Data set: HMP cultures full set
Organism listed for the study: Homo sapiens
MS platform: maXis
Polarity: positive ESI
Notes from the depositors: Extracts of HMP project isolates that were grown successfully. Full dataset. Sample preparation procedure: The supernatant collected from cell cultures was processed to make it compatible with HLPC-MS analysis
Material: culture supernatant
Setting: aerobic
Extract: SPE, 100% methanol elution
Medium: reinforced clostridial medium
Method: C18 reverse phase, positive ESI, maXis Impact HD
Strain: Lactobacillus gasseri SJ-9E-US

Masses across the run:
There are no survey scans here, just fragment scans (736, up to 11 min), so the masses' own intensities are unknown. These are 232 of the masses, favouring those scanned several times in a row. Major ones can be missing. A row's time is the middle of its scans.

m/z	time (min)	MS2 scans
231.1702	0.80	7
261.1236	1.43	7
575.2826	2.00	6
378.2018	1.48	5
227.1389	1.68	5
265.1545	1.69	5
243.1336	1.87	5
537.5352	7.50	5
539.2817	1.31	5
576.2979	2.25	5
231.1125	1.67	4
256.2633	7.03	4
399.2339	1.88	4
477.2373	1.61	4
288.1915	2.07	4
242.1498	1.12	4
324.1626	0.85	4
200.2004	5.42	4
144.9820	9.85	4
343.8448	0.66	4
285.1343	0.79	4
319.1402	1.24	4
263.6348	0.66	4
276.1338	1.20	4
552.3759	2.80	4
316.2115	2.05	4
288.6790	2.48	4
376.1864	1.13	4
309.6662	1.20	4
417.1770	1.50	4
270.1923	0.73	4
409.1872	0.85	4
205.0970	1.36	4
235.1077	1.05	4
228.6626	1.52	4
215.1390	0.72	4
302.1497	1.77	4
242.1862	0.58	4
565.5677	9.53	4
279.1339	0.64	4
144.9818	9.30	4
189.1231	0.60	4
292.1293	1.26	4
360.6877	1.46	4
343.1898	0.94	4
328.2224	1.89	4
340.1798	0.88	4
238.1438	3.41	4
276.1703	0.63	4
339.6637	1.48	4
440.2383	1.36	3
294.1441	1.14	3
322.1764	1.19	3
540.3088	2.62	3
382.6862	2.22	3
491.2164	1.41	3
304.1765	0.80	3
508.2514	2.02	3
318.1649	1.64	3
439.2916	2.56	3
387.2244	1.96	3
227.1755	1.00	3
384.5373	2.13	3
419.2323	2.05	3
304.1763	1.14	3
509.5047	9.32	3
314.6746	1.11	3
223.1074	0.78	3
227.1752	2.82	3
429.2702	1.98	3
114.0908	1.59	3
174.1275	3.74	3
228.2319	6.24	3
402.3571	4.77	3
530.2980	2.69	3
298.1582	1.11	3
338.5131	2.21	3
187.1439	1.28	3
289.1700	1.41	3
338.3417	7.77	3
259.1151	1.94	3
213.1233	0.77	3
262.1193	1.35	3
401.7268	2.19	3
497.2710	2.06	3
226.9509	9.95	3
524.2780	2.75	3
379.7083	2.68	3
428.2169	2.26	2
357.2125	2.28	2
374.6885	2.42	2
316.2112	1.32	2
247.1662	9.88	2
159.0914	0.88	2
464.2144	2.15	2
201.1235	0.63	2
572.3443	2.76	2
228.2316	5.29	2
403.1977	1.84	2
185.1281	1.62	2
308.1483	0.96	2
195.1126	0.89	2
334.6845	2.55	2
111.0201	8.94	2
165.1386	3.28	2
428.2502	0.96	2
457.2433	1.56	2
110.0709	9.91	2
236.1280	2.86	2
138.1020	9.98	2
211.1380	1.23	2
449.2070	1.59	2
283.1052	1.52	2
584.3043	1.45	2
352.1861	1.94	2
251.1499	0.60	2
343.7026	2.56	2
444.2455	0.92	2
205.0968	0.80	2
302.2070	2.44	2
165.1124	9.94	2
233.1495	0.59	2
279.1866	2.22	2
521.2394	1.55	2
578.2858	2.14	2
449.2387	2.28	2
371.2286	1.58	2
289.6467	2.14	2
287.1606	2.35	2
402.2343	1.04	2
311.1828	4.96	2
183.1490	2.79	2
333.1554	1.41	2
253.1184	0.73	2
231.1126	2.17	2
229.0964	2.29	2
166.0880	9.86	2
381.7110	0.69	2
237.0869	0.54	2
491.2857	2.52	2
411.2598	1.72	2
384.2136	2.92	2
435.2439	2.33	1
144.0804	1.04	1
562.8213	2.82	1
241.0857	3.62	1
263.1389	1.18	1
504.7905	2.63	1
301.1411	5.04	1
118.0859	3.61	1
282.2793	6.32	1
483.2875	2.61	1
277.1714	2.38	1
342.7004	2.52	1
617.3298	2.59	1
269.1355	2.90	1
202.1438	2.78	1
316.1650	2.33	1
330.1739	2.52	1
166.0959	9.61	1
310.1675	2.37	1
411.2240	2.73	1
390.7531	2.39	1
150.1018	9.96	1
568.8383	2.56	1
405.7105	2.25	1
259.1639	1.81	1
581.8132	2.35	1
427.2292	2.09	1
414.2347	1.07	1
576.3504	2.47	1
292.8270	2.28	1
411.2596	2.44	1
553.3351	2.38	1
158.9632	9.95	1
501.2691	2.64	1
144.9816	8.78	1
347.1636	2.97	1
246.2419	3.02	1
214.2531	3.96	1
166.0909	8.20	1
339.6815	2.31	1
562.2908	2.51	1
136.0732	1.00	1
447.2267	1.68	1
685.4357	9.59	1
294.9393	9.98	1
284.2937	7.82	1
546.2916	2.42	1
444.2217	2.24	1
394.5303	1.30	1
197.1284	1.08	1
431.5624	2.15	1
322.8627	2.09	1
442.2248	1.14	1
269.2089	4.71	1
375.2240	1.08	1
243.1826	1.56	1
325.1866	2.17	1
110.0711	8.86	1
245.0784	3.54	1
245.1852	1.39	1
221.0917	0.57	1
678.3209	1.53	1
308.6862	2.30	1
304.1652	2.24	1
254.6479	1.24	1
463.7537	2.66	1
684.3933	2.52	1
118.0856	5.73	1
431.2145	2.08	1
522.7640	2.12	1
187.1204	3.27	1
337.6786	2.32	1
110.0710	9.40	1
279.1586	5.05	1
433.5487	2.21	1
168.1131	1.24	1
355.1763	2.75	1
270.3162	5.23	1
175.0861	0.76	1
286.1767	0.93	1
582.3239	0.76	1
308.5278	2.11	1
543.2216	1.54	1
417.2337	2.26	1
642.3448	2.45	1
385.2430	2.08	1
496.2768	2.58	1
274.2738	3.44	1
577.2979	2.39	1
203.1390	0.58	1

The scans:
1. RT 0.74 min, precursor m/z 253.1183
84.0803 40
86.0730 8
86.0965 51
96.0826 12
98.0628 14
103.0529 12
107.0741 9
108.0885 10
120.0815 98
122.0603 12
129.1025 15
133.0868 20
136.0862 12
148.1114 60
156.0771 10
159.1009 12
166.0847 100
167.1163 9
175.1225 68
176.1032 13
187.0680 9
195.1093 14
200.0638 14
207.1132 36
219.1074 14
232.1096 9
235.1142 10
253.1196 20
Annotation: [M+H]+ of C12H16N2O4; probably Ser-phe, NC(CO)C(=O)NC(Cc1ccccc1)C(=O)O or a near isomer. Confidence 0.75. Class: Carboxylic acids and derivatives.
Peak assignments: m/z 84.0803 C5H10N+ (loss of C7H7NO4); m/z 86.0965 C5H12N+ (loss of C7H5NO4); m/z 103.0529 C8H7+ (loss of C4H10N2O4); m/z 122.0603 C7H8NO+ (loss of C5H9NO3); m/z 133.0868 C6H13O3+ (loss of C6H4N2O); m/z 148.1114 C10H14N+ (loss of C2H3NO4); m/z 159.1009 C8H15O3+ (loss of C4H2N2O); m/z 166.0847 C9H12NO2+ (loss of C3H5NO2); m/z 167.1163 C9H15N2O+ (loss of C3H2O3); m/z 175.1225 C11H15N2+ (loss of CH2O4); m/z 207.1132 C11H15N2O2+ (loss of CH2O2); m/z 253.1196 C12H17N2O4+ (precursor)

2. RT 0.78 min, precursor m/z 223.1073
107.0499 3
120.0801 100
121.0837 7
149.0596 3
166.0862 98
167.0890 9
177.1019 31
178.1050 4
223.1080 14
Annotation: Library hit: Glycyl-L-phenylalanine; C11H14N2O3; [M+H]+; NCC(=O)NC(Cc1ccccc1)C(=O)O. Compound class: Organic acids and derivatives / Carboxylic acids and derivatives.
Peak assignments: m/z 149.0596 C9H9O2+ (loss of C2H6N2O); m/z 166.0862 C9H12NO2+ (loss of C2H3NO); m/z 177.1019 C10H13N2O+ (loss of CH2O2); m/z 223.1080 C11H15N2O3+ (precursor)

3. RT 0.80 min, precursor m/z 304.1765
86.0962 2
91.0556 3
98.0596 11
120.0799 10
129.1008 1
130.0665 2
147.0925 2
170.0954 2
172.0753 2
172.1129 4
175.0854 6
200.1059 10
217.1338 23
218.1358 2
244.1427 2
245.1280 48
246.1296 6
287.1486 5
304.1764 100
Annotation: [M+H]+ of C15H21N5O2; probably N=C(N)NCCCC1NC(=O)C(Cc2ccccc2)NC1=O or a near isomer. Confidence 0.74. Class: Carboxylic acids and derivatives.
Peak assignments: m/z 98.0596 C5H8NO+; m/z 170.0954 C12H12N+ (loss of C3H10N4O2); m/z 172.1129 C12H14N+ (loss of C3H8N4O2); m/z 175.0854 C10H11N2O+ (loss of C5H11N3O); m/z 200.1059 C13H14NO+ (loss of C2H8N4O); m/z 217.1338 C13H17N2O+ (loss of C2H5N3O); m/z 245.1280 C14H17N2O2+ (loss of CH5N3); m/z 287.1486 C15H19N4O2+ (loss of NH3); m/z 304.1764 C15H22N5O2+ (precursor)

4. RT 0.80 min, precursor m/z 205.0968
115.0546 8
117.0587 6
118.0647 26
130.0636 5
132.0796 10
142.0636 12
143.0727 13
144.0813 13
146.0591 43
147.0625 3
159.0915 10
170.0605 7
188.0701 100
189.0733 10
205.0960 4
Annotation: [M+H]+, C11H12N2O2, NC(Cc1c[nH]c2ccccc12)C(=O)O, Tryptophan [level 2]. (Organoheterocyclic compounds > Indoles and derivatives).
Peak assignments: m/z 115.0546 C9H7+ (loss of C2H6N2O2); m/z 118.0647 C8H8N+ (loss of C3H5NO2); m/z 130.0636 C9H8N+ indolylmethyl (quinolinium); m/z 132.0796 C9H10N+ (loss of C2H3NO2); m/z 142.0636 C10H8N+ (loss of CH5NO2); m/z 143.0727 C10H9N+•; m/z 144.0813 C10H10N+ (loss of CH3NO2); m/z 146.0591 C9H8NO+ (loss of C2H5NO); m/z 159.0915 C10H11N2+ tryptophan immonium; m/z 170.0605 C11H8NO+ (loss of H2O + NH3); m/z 188.0701 C11H10NO2+ (loss of NH3); m/z 205.0960 C11H13N2O2+ (precursor)

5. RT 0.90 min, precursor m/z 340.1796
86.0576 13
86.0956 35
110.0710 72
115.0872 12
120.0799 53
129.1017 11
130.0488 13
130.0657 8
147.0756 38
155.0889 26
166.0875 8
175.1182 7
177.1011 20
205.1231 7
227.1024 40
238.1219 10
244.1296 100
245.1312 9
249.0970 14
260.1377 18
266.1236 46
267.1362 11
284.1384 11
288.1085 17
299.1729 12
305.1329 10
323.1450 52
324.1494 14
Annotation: [M+H]+ of C18H21N5O2; a weak lead is Alogliptin, Cn1c(=O)cc(N2CCCC(N)C2)n(Cc2ccccc2C#N)c1=O or something close to it. This scan alone may not settle the call. Confidence 0.65.
Possible structures for C18H21N5O2 [M+H]+ (probability): Alogliptin, Cn1c(=O)cc(N2CCCC(N)C2)n(Cc2ccccc2C#N)c1=O, p=0.38; something else, p=0.62
Peak assignments: m/z 86.0956 C5H12N+; m/z 110.0710 C5H8N3+; m/z 115.0872 C5H11N2O+; m/z 130.0657 C9H8N+; m/z 175.1182 C6H15N4O2+ (loss of C12H7N); m/z 177.1011 C10H13N2O+ (loss of C8H9N3O); m/z 205.1231 C13H17O2+ (loss of C5H5N5); m/z 238.1219 C16H16NO+ (loss of C2H6N4O); m/z 244.1296 C13H16N4O+•; m/z 260.1377 C14H18N3O2+ (loss of C4H4N2); m/z 284.1384 C16H18N3O2+ (loss of C2H4N2); m/z 299.1729 C16H21N5O+•

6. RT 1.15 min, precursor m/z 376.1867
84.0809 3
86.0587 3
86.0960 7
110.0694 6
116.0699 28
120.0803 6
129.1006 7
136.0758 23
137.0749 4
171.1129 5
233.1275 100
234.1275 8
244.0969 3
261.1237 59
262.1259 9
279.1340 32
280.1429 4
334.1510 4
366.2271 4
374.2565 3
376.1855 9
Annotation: [M+H]+ of C19H25N3O5; probably Pro-Tyr-Pro, O=C(NC(Cc1ccc(O)cc1)C(=O)N1CCCC1C(=O)O)C1CCCN1 or a near isomer. Confidence 0.72.
Peak assignments: m/z 86.0960 C5H12N+; m/z 116.0699 C5H10NO2+; m/z 136.0758 C8H10NO+; m/z 171.1129 C8H15N2O2+; m/z 233.1275 C13H17N2O2+ (loss of C6H9NO3); m/z 234.1275 C17H16N+; m/z 261.1237 C14H17N2O3+ (loss of C5H9NO2); m/z 279.1340 C14H19N2O4+ (loss of C5H7NO); m/z 280.1429 C17H18N3O+; m/z 376.1855 C19H26N3O5+ (precursor)

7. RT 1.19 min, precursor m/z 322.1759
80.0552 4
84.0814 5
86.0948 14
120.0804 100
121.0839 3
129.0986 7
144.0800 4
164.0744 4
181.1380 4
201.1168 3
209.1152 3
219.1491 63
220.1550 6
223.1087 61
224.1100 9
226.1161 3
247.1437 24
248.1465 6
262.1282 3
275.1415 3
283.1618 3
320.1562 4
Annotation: [M+H]+ of C16H23N3O4; probably Val-Phe-Gly, CC(C)C(N)C(=O)NC(Cc1ccccc1)C(=O)NCC(=O)O or a near isomer. Confidence 0.77. Class: Polypeptides.
Peak assignments: m/z 84.0814 C5H10N+; m/z 144.0800 C10H10N+ (loss of C6H14N2O4); m/z 219.1491 C13H19N2O+ (loss of C3H5NO3); m/z 223.1087 C11H15N2O3+ (loss of C5H9NO); m/z 247.1437 C14H19N2O2+ (loss of C2H5NO2)

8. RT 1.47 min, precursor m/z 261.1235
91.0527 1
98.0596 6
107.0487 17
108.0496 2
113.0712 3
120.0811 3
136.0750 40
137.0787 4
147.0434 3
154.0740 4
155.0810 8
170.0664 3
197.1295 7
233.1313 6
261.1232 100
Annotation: Formula C14H16N2O3, ion [M+H]+. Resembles cyclo(tyrosyl-prolyl) (O=C1C(Cc2ccc(O)cc2)N=C(O)C2CCCN12) but not peak for peak; possibly an isomer. Belongs to Organic acids and derivatives / Carboxylic acids and derivatives.
Peak assignments: m/z 91.0527 C7H7+ (loss of C7H10N2O3); m/z 98.0596 C5H8NO+ (loss of C9H9NO2); m/z 107.0487 C7H7O+ (loss of C7H10N2O2); m/z 113.0712 C5H9N2O+ (loss of C9H8O2); m/z 136.0750 C8H10NO+ (loss of C6H7NO2); m/z 147.0434 C9H7O2+ (loss of C5H10N2O); m/z 154.0740 C7H10N2O2+•; m/z 155.0810 C7H11N2O2+ (loss of C7H6O); m/z 261.1232 C14H17N2O3+ (precursor)

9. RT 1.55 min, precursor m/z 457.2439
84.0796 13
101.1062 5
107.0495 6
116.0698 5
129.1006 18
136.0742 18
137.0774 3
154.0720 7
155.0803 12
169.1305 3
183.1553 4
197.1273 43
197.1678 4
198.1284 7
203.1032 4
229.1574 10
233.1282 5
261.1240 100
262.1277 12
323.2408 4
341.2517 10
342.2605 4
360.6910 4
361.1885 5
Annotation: [M+H]+ of C24H32N4O5; a weak lead is Mabetailiamide, CC(C)C1NC(=O)C2CCCN2C(=O)C(Cc2ccc(O)cc2)NC(=O)C2CCCN2C1=O or something close to it. Confidence 0.53. Class: Carboxylic acids and derivatives.
Peak assignments: m/z 84.0796 C5H10N+; m/z 101.1062 C5H13N2+; m/z 107.0495 C7H7O+; m/z 116.0698 C5H10NO2+; m/z 155.0803 C7H11N2O2+; m/z 197.1273 C10H17N2O2+; m/z 229.1574 C16H21O+; m/z 233.1282 C13H17N2O2+; m/z 261.1240 C14H17N2O3+ (loss of C10H16N2O2)

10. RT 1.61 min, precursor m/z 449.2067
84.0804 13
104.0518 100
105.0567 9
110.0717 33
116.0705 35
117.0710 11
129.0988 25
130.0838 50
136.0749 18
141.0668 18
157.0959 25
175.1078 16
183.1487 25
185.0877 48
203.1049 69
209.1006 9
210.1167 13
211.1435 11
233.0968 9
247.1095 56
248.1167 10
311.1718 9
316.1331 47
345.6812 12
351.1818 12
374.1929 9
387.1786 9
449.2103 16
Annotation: [M+H]+ of C18H32N4O7S; a weak lead is CSCCC(NC(=O)C(NC(=O)C(N)C(C)O)C(C)O)C(=O)N1CCCC1C(=O)O or something close to it. Confidence 0.53. Class: Carboxylic acids and derivatives.
Peak assignments: m/z 84.0804 C5H10N+; m/z 104.0518 C4H10NS+; m/z 110.0717 C5H8N3+; m/z 116.0705 C5H10NO2+; m/z 136.0749 C8H10NO+; m/z 157.0959 C7H13N2O2+; m/z 175.1078 C7H15N2O3+; m/z 183.1487 C10H19N2O+; m/z 209.1006 C8H17O6+; m/z 210.1167 C8H20NO3S+; m/z 211.1435 C11H19N2O2+; m/z 247.1095 C10H19N2O3S+; m/z 449.2103 C18H33N4O7S+ (precursor)

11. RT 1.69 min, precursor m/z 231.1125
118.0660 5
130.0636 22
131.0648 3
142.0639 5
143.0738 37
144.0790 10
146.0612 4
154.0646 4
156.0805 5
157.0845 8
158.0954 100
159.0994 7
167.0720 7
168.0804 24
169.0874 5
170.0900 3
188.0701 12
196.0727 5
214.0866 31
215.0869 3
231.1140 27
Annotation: C13H14N2O2, seen as [M+H]+. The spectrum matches Tetrahydroharman-3-carboxylic acid, CC1NC(C(=O)O)Cc2c1[nH]c1ccccc21 (MSI level 2). Belongs to Alkaloids and derivatives > Harmala alkaloids.
Peak assignments: m/z 118.0660 C8H8N+ (loss of C5H7NO2); m/z 130.0636 C9H8N+ indolylmethyl (quinolinium); m/z 142.0639 C10H8N+ (loss of C3H7NO2); m/z 154.0646 C11H8N+ (loss of C2H7NO2); m/z 156.0805 C11H10N+ (loss of C2H5NO2); m/z 158.0954 C11H12N+ (loss of C2H3NO2); m/z 168.0804 C12H10N+ (loss of CH5NO2); m/z 188.0701 C11H10NO2+ (loss of C2H5N); m/z 214.0866 C13H12NO2+ (loss of NH3); m/z 231.1140 C13H15N2O2+ (precursor)

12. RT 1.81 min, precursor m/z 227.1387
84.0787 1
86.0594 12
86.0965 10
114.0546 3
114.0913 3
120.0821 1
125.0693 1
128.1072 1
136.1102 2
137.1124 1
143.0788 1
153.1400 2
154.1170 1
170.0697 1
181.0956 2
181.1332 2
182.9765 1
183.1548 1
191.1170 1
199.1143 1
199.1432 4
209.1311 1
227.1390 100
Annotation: [M+H]+, C11H18N2O3, CC(C)CC1NC(=O)C2CC(O)CN2C1=O, cyclo(L-Leu-L-4-Hyp) [level 2] No standard was run, so an isomer is possible. Compound class: Organic acids and derivatives > Carboxylic acids and derivatives.
Peak assignments: m/z 86.0594 C4H8NO+ (loss of C7H11NO2); m/z 86.0965 C5H12N+ (loss of C6H7NO3); m/z 114.0546 C5H8NO2+ (loss of C6H11NO); m/z 114.0913 C6H12NO+ (loss of C5H7NO2); m/z 181.1332 C10H17N2O+ (loss of CH2O2); m/z 199.1432 C10H19N2O2+ (loss of CO); m/z 227.1390 C11H19N2O3+ (precursor)

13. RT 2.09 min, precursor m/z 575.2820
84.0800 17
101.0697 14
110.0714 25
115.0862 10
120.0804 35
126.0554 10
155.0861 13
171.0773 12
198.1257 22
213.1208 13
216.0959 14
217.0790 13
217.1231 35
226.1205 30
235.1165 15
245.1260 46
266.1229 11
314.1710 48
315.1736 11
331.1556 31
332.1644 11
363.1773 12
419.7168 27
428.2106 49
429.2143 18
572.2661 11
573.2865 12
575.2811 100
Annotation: [M+H]+ of C27H38N6O8; probably NC(=O)CCC(NC(=O)C1CCCN1C(=O)C1CCCN1C(=O)C(N)Cc1ccccc1)C(=O)NC(CO)C(=O)O or a near isomer. Confidence 0.72. Class: Polypeptides.
Peak assignments: m/z 84.0800 C5H10N+; m/z 101.0697 C4H9N2O+; m/z 110.0714 C5H8N3+; m/z 115.0862 C5H11N2O+; m/z 126.0554 C6H8NO2+; m/z 155.0861 C12H11+; m/z 171.0773 C10H9N3+•; m/z 198.1257 C14H16N+; m/z 213.1208 C8H15N5O2+•; m/z 217.0790 C6H11N5O4+•; m/z 217.1231 C14H17O2+; m/z 314.1710 C14H24N3O5+; m/z 332.1644 C22H22NO2+; m/z 428.2106 C18H30N5O7+ (loss of C9H9NO); m/z 575.2811 C27H39N6O8+ (precursor)

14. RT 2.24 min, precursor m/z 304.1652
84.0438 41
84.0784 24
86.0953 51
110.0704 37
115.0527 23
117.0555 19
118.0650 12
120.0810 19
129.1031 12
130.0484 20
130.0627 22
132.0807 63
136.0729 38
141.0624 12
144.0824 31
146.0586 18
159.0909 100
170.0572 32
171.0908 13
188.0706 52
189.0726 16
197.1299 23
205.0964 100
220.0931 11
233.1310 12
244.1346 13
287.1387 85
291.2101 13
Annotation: [M+H]+ of C16H21N3O3; a weak lead is tryptophylvaline, CC(C)C(NC(=O)C(N)Cc1c[nH]c2ccccc12)C(=O)O or something close to it. Confidence 0.51. Class: Carboxylic acids and derivatives.
Peak assignments: m/z 84.0438 C4H6NO+; m/z 86.0953 C5H12N+; m/z 110.0704 C5H8N3+ (loss of C11H14O3); m/z 115.0527 C9H7+ (loss of C7H15N3O3); m/z 118.0650 C8H8N+ (loss of C8H14N2O3); m/z 130.0484 C5H8NO3+ (loss of C11H14N2); m/z 132.0807 C9H10N+ (loss of C7H12N2O3); m/z 146.0586 C9H8NO+ (loss of C7H14N2O2); m/z 159.0909 C10H11N2+ (loss of C6H11NO3); m/z 171.0908 C11H11N2+ (loss of C5H11NO3); m/z 188.0706 C11H10NO2+ (loss of C5H12N2O); m/z 205.0964 C11H13N2O2+ (loss of C5H9NO); m/z 287.1387 C16H19N2O3+ (loss of NH3)

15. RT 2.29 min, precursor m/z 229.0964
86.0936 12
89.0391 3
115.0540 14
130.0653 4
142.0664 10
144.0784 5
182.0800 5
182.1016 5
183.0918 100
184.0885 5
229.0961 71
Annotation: [M+H]+ of C13H12N2O2; best candidate, uncertain: CC1=NC(C(=O)O)Cc2c1[nH]c1ccccc21. This scan alone may not settle the call. Confidence 0.67.
Possible structures for C13H12N2O2 [M+H]+ (probability): CC1=NC(C(=O)O)Cc2c1[nH]c1ccccc21, p=0.67; something else, p=0.33
Peak assignments: m/z 115.0540 C9H7+ (loss of C4H6N2O2); m/z 183.0918 C12H11N2+ (loss of CH2O2); m/z 229.0961 C13H13N2O2+ (precursor)

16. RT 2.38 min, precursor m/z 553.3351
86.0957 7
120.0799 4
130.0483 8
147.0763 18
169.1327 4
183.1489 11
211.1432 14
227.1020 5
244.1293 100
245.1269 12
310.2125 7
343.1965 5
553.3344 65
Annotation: [M+H]+ of C26H44N6O7; a weak lead is CC(C)CC(N)C(=O)N1CCCC1C(=O)NC(C(=O)N1CCCC1C(=O)NC(CCC(N)=O)C(=O)O)C(C)C or something close to it. Confidence 0.53.
Peak assignments: m/z 86.0957 C5H12N+; m/z 147.0763 C5H11N2O3+; m/z 169.1327 C9H17N2O+; m/z 183.1489 C10H19N2O+; m/z 211.1432 C11H19N2O2+; m/z 244.1293 C10H18N3O4+; m/z 245.1269 C14H17N2O2+; m/z 310.2125 C16H28N3O3+; m/z 343.1965 C15H27N4O5+; m/z 553.3344 C26H45N6O7+ (precursor)

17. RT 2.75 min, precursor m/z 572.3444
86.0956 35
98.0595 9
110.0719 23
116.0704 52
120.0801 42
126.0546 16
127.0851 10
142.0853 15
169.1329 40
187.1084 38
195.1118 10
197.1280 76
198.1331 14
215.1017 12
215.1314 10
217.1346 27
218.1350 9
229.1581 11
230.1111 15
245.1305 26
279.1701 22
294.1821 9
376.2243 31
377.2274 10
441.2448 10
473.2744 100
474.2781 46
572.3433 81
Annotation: [M+H]+ of C30H45N5O6; a weak lead is CC(C)CC(NC(=O)C(Cc1ccccc1)NC(=O)C1CCCN1C(=O)C1CCCN1C(=O)C(N)C(C)C)C(=O)O or something close to it. Confidence 0.51.
Possible structures for C30H45N5O6 [M+H]+ (probability): CC(C)CC(NC(=O)C(Cc1ccccc1)NC(=O)C1CCCN1C(=O)C1CCCN1C(=O)C(N)C(C)C)C(=O)O, p=0.18; CCC(C)C(NC(=O)C(Cc1ccccc1)NC(=O)C1CCCN1C(=O)C1CCCN1C(=O)C(N)C(C)C)C(=O)O (in silico), p=0.03; something else, p=0.79
Peak assignments: m/z 86.0956 C5H12N+; m/z 98.0595 C5H8NO+; m/z 110.0719 C5H8N3+; m/z 116.0704 C5H10NO2+; m/z 126.0546 C6H8NO2+; m/z 142.0853 C7H12NO2+; m/z 169.1329 C9H17N2O+; m/z 187.1084 C8H15N2O3+; m/z 195.1118 C10H15N2O2+; m/z 197.1280 C10H17N2O2+; m/z 215.1017 C9H15N2O4+; m/z 215.1314 C14H17NO+•; m/z 217.1346 C13H17N2O+; m/z 229.1581 C16H21O+; m/z 230.1111 C9H16N3O4+; m/z 245.1305 C19H17+; m/z 279.1701 C15H23N2O3+; m/z 473.2744 C25H37N4O5+ (loss of C5H9NO); m/z 572.3433 C30H46N5O6+ (precursor)

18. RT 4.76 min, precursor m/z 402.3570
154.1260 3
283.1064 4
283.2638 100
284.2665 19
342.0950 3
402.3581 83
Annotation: [M]+ of C23H48NO4; a weak lead is 2-hexadecanoyloxyethyl-bis(2-hydroxyethyl)-methylazanium, CCCCCCCCCCCCCCCC(=O)OCC[N+](C)(CCO)CCO or something close to it. This scan alone may not settle the call. Confidence 0.64.
Peak assignments: m/z 283.2638 C18H35O2+ (loss of C5H13NO2); m/z 402.3581 C23H48NO4+ (precursor)

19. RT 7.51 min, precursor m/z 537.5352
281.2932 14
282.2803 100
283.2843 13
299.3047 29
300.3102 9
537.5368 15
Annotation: [M+H]+ of C34H68N2O2; a weak lead is N-[2-(hexadecanoylamino)ethyl]hexadecanamide, CCCCCCCCCCCCCCCC(=O)NCCNC(=O)CCCCCCCCCCCCCCC or something close to it. Confidence 0.68. Class: Fatty Acyls.
Peak assignments: m/z 281.2932 C18H37N2+; m/z 282.2803 C18H36NO+; m/z 299.3047 C18H39N2O+; m/z 537.5368 C34H69N2O2+ (precursor)

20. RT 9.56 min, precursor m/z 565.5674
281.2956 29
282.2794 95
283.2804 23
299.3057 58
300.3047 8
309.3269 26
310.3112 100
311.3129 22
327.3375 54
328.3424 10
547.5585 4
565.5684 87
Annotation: [M+H]+ of C36H72N2O2; probably N-[2-(hexadecanoylamino)ethyl]octadecanamide, CCCCCCCCCCCCCCCCCC(=O)NCCNC(=O)CCCCCCCCCCCCCCC or a near isomer. Confidence 0.73. Class: Fatty Acyls.
Peak assignments: m/z 281.2956 C18H37N2+; m/z 282.2794 C18H36NO+; m/z 299.3057 C18H39N2O+; m/z 309.3269 C20H41N2+; m/z 310.3112 C20H40NO+; m/z 327.3375 C20H43N2O+; m/z 565.5684 C36H73N2O2+ (precursor)

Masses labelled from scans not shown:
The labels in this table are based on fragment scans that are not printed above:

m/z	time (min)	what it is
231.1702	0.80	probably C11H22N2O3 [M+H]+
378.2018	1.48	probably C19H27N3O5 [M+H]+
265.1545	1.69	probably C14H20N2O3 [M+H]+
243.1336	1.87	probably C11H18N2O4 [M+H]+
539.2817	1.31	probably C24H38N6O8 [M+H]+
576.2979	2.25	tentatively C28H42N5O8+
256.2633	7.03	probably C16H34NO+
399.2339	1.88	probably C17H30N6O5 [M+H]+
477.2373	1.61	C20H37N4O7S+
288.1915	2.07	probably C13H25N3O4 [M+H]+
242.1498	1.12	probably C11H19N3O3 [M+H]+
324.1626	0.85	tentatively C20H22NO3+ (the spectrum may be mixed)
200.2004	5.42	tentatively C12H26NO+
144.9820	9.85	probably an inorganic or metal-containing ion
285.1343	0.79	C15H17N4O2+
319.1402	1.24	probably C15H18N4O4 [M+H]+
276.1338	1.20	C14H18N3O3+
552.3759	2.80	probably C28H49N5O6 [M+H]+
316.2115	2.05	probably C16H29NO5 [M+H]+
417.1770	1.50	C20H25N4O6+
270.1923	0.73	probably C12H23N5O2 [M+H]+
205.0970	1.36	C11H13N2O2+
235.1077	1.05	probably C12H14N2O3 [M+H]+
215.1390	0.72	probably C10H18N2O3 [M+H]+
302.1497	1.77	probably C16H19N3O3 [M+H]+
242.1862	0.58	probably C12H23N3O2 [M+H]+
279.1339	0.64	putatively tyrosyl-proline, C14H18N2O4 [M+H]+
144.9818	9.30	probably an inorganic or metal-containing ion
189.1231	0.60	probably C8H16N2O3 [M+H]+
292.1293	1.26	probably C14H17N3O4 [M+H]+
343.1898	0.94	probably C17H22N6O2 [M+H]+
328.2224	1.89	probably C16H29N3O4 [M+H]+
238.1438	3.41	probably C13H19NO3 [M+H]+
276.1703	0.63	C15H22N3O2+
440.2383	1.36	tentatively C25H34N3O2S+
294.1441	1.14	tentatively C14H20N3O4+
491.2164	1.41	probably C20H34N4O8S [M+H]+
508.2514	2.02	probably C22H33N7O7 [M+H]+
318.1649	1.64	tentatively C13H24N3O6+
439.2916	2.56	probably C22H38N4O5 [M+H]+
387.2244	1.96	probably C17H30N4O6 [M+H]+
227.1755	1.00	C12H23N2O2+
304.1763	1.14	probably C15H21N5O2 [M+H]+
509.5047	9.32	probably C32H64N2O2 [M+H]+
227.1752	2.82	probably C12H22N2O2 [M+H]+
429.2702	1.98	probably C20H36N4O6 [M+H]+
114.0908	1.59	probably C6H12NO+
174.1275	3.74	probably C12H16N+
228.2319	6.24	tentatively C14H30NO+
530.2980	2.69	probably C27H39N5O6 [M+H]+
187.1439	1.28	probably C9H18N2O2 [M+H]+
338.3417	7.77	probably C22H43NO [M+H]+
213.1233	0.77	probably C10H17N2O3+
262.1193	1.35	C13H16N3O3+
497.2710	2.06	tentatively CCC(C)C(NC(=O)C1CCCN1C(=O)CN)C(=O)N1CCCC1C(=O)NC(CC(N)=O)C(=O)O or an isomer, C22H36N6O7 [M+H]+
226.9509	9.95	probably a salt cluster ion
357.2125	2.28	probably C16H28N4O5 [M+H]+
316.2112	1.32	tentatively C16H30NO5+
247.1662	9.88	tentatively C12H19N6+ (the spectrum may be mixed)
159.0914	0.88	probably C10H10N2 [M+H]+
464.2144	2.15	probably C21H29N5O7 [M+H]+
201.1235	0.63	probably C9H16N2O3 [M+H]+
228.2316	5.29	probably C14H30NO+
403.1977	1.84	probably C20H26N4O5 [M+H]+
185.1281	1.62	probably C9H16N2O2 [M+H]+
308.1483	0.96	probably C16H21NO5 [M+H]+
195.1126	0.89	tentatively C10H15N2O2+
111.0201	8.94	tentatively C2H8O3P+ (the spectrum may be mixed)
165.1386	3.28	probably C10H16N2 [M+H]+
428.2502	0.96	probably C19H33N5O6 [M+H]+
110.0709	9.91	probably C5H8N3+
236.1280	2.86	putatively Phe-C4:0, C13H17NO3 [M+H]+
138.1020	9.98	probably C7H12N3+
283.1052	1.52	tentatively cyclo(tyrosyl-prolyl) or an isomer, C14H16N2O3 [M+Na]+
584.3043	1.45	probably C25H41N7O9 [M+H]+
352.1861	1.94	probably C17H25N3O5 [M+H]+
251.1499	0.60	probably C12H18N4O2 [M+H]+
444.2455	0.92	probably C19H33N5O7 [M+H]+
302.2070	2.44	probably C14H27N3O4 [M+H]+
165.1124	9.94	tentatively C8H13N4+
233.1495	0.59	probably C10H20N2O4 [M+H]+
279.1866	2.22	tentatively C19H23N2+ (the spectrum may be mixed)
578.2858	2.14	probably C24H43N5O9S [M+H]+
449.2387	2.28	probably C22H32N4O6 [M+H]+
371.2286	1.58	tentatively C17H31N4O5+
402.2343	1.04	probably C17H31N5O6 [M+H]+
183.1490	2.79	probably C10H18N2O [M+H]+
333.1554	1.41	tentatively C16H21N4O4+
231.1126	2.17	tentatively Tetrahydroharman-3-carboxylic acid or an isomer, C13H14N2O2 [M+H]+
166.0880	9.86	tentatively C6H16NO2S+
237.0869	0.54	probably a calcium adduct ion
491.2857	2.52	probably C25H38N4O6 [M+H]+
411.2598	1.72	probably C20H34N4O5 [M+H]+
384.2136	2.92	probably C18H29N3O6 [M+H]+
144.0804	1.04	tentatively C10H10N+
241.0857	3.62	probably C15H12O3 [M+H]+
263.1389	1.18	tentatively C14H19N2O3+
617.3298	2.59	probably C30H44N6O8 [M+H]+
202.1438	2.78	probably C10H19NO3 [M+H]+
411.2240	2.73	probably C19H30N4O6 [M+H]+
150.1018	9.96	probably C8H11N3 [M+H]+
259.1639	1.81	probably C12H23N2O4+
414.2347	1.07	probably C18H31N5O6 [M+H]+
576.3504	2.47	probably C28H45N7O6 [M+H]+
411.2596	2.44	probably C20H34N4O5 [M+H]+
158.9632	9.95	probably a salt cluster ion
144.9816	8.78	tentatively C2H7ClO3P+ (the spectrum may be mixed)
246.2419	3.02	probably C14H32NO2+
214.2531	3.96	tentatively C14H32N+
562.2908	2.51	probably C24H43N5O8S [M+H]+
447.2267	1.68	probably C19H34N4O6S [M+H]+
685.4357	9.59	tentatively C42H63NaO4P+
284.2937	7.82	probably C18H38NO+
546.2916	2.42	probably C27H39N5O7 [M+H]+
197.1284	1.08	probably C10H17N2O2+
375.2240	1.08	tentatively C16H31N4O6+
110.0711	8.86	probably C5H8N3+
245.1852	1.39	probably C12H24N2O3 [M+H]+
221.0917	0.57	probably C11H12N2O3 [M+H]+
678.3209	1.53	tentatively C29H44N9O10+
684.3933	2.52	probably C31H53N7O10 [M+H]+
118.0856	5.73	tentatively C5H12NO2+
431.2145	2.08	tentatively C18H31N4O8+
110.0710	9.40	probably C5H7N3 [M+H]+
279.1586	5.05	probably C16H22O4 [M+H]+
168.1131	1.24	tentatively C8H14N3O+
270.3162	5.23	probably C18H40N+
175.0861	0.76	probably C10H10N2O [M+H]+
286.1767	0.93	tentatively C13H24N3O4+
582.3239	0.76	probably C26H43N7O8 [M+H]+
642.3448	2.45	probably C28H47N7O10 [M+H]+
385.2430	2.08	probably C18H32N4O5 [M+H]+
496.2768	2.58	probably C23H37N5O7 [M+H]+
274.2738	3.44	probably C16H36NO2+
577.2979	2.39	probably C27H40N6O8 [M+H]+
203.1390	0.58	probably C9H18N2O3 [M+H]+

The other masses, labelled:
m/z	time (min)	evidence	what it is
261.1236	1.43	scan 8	tentatively cyclo(tyrosyl-prolyl) or an isomer, C14H16N2O3 [M+H]+
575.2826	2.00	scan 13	likely NC(=O)CCC(NC(=O)C1CCCN1C(=O)C1CCCN1C(=O)C(N)Cc1ccccc1)C(=O)NC(CO)C(=O)O or an isomer, C27H38N6O8 [M+H]+
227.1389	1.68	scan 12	putatively cyclo(L-Leu-L-4-Hyp) or an isomer, C11H18N2O3 [M+H]+
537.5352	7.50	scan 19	tentatively N-[2-(hexadecanoylamino)ethyl]hexadecanamide or an isomer, C34H68N2O2 [M+H]+, usually a lab contaminant
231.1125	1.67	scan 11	putatively Tetrahydroharman-3-carboxylic acid, C13H14N2O2 [M+H]+
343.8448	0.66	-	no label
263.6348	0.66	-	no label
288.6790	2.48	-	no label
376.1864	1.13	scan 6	likely Pro-Tyr-Pro or an isomer, C19H25N3O5 [M+H]+
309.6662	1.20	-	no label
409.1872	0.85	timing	probably [2M+H]+ of the molecule that gives 205.0968 (putatively Tryptophan)
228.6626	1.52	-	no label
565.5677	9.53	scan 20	likely N-[2-(hexadecanoylamino)ethyl]octadecanamide or an isomer, C36H72N2O2 [M+H]+, usually a lab contaminant
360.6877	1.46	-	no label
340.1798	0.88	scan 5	tentatively Alogliptin or an isomer, C18H21N5O2 [M+H]+
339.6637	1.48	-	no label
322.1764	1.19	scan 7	likely Val-Phe-Gly or an isomer, C16H23N3O4 [M+H]+
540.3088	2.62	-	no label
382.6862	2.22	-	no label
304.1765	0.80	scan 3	likely N=C(N)NCCCC1NC(=O)C(Cc2ccccc2)NC1=O or an isomer, C15H21N5O2 [M+H]+
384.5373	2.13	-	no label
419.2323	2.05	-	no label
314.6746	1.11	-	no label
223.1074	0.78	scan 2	putatively Glycyl-L-phenylalanine, C11H14N2O3 [M+H]+
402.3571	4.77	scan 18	tentatively 2-hexadecanoyloxyethyl-bis(2-hydroxyethyl)-methylazanium or an isomer, C23H48NO4 [M]+, usually a lab contaminant
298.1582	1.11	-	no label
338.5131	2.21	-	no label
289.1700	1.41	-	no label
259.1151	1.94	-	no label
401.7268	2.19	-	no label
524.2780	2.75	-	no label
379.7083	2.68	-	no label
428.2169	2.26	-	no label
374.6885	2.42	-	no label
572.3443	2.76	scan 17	tentatively CC(C)CC(NC(=O)C(Cc1ccccc1)NC(=O)C1CCCN1C(=O)C1CCCN1C(=O)C(N)C(C)C)C(=O)O or an isomer, C30H45N5O6 [M+H]+
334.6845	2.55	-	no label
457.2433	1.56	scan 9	tentatively Mabetailiamide or an isomer, C24H32N4O5 [M+H]+
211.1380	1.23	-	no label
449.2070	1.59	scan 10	tentatively CSCCC(NC(=O)C(NC(=O)C(N)C(C)O)C(C)O)C(=O)N1CCCC1C(=O)O or an isomer, C18H32N4O7S [M+H]+
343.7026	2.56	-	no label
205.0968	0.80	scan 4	putatively Tryptophan, C11H12N2O2 [M+H]+
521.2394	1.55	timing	probably [2M+H]+ of the molecule that gives 283.1052 (tentatively cyclo(tyrosyl-prolyl) or an isomer)
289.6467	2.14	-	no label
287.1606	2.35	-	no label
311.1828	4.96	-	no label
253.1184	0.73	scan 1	likely Ser-phe or an isomer, C12H16N2O4 [M+H]+
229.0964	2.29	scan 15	tentatively CC1=NC(C(=O)O)Cc2c1[nH]c1ccccc21, C13H12N2O2 [M+H]+
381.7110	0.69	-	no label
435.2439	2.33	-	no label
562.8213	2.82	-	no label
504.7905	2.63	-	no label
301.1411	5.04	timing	probably [M+Na]+ of the molecule that gives 279.1586 (C16H22O4)
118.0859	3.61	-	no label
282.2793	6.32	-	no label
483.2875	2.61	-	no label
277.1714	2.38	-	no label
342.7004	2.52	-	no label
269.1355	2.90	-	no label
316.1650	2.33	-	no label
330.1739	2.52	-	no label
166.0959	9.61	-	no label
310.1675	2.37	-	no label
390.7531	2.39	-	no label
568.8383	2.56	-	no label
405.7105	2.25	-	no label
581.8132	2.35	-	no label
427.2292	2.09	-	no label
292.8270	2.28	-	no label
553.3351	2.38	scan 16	tentatively CC(C)CC(N)C(=O)N1CCCC1C(=O)NC(C(=O)N1CCCC1C(=O)NC(CCC(N)=O)C(=O)O)C(C)C or an isomer, C26H44N6O7 [M+H]+
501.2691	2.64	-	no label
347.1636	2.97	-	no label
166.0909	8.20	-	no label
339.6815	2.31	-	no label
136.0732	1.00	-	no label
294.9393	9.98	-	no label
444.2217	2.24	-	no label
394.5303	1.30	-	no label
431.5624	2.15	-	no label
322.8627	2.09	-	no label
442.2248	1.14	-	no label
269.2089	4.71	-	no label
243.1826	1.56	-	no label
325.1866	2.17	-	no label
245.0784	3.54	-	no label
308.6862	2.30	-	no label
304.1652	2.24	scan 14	tentatively tryptophylvaline or an isomer, C16H21N3O3 [M+H]+
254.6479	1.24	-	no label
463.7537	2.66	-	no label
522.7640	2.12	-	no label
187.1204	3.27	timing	probably [M+Na]+ of the molecule that gives 165.1386 (C10H16N2)
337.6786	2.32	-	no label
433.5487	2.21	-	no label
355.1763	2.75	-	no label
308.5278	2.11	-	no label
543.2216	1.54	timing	probably [2M+Na]+ of the molecule that gives 283.1052 (tentatively cyclo(tyrosyl-prolyl) or an isomer)
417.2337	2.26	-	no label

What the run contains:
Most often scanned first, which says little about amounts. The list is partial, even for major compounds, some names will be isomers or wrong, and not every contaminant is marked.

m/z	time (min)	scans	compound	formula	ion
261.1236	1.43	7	tentatively cyclo(tyrosyl-prolyl) or an isomer	C14H16N2O3	[M+H]+
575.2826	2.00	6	likely NC(=O)CCC(NC(=O)C1CCCN1C(=O)C1CCCN1C(=O)C(N)Cc1ccccc1)C(=O)NC(CO)C(=O)O or an isomer	C27H38N6O8	[M+H]+
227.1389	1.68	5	putatively cyclo(L-Leu-L-4-Hyp) or an isomer	C11H18N2O3	[M+H]+
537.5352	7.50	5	tentatively N-[2-(hexadecanoylamino)ethyl]hexadecanamide or an isomer, usually a lab contaminant	C34H68N2O2	[M+H]+
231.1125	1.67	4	putatively Tetrahydroharman-3-carboxylic acid	C13H14N2O2	[M+H]+
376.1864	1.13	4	likely Pro-Tyr-Pro or an isomer	C19H25N3O5	[M+H]+
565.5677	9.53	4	likely N-[2-(hexadecanoylamino)ethyl]octadecanamide or an isomer, usually a lab contaminant	C36H72N2O2	[M+H]+
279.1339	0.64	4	putatively tyrosyl-proline	C14H18N2O4	[M+H]+
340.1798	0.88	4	tentatively Alogliptin or an isomer	C18H21N5O2	[M+H]+
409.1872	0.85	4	putatively Tryptophan	C11H12N2O2	probably [2M+H]+
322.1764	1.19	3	likely Val-Phe-Gly or an isomer	C16H23N3O4	[M+H]+
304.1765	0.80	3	likely N=C(N)NCCCC1NC(=O)C(Cc2ccccc2)NC1=O or an isomer	C15H21N5O2	[M+H]+
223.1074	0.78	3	putatively Glycyl-L-phenylalanine	C11H14N2O3	[M+H]+
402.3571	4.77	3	tentatively 2-hexadecanoyloxyethyl-bis(2-hydroxyethyl)-methylazanium or an isomer, usually a lab contaminant	C23H48NO4	[M]+
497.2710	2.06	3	tentatively CCC(C)C(NC(=O)C1CCCN1C(=O)CN)C(=O)N1CCCC1C(=O)NC(CC(N)=O)C(=O)O or an isomer	C22H36N6O7	[M+H]+
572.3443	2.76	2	tentatively CC(C)CC(NC(=O)C(Cc1ccccc1)NC(=O)C1CCCN1C(=O)C1CCCN1C(=O)C(N)C(C)C)C(=O)O or an isomer	C30H45N5O6	[M+H]+
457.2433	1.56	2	tentatively Mabetailiamide or an isomer	C24H32N4O5	[M+H]+
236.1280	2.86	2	putatively Phe-C4:0	C13H17NO3	[M+H]+
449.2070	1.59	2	tentatively CSCCC(NC(=O)C(NC(=O)C(N)C(C)O)C(C)O)C(=O)N1CCCC1C(=O)O or an isomer	C18H32N4O7S	[M+H]+
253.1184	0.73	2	likely Ser-phe or an isomer	C12H16N2O4	[M+H]+
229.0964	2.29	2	tentatively CC1=NC(C(=O)O)Cc2c1[nH]c1ccccc21	C13H12N2O2	[M+H]+
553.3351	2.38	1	tentatively CC(C)CC(N)C(=O)N1CCCC1C(=O)NC(C(=O)N1CCCC1C(=O)NC(CCC(N)=O)C(=O)O)C(C)C or an isomer	C26H44N6O7	[M+H]+
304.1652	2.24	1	tentatively tryptophylvaline or an isomer	C16H21N3O3	[M+H]+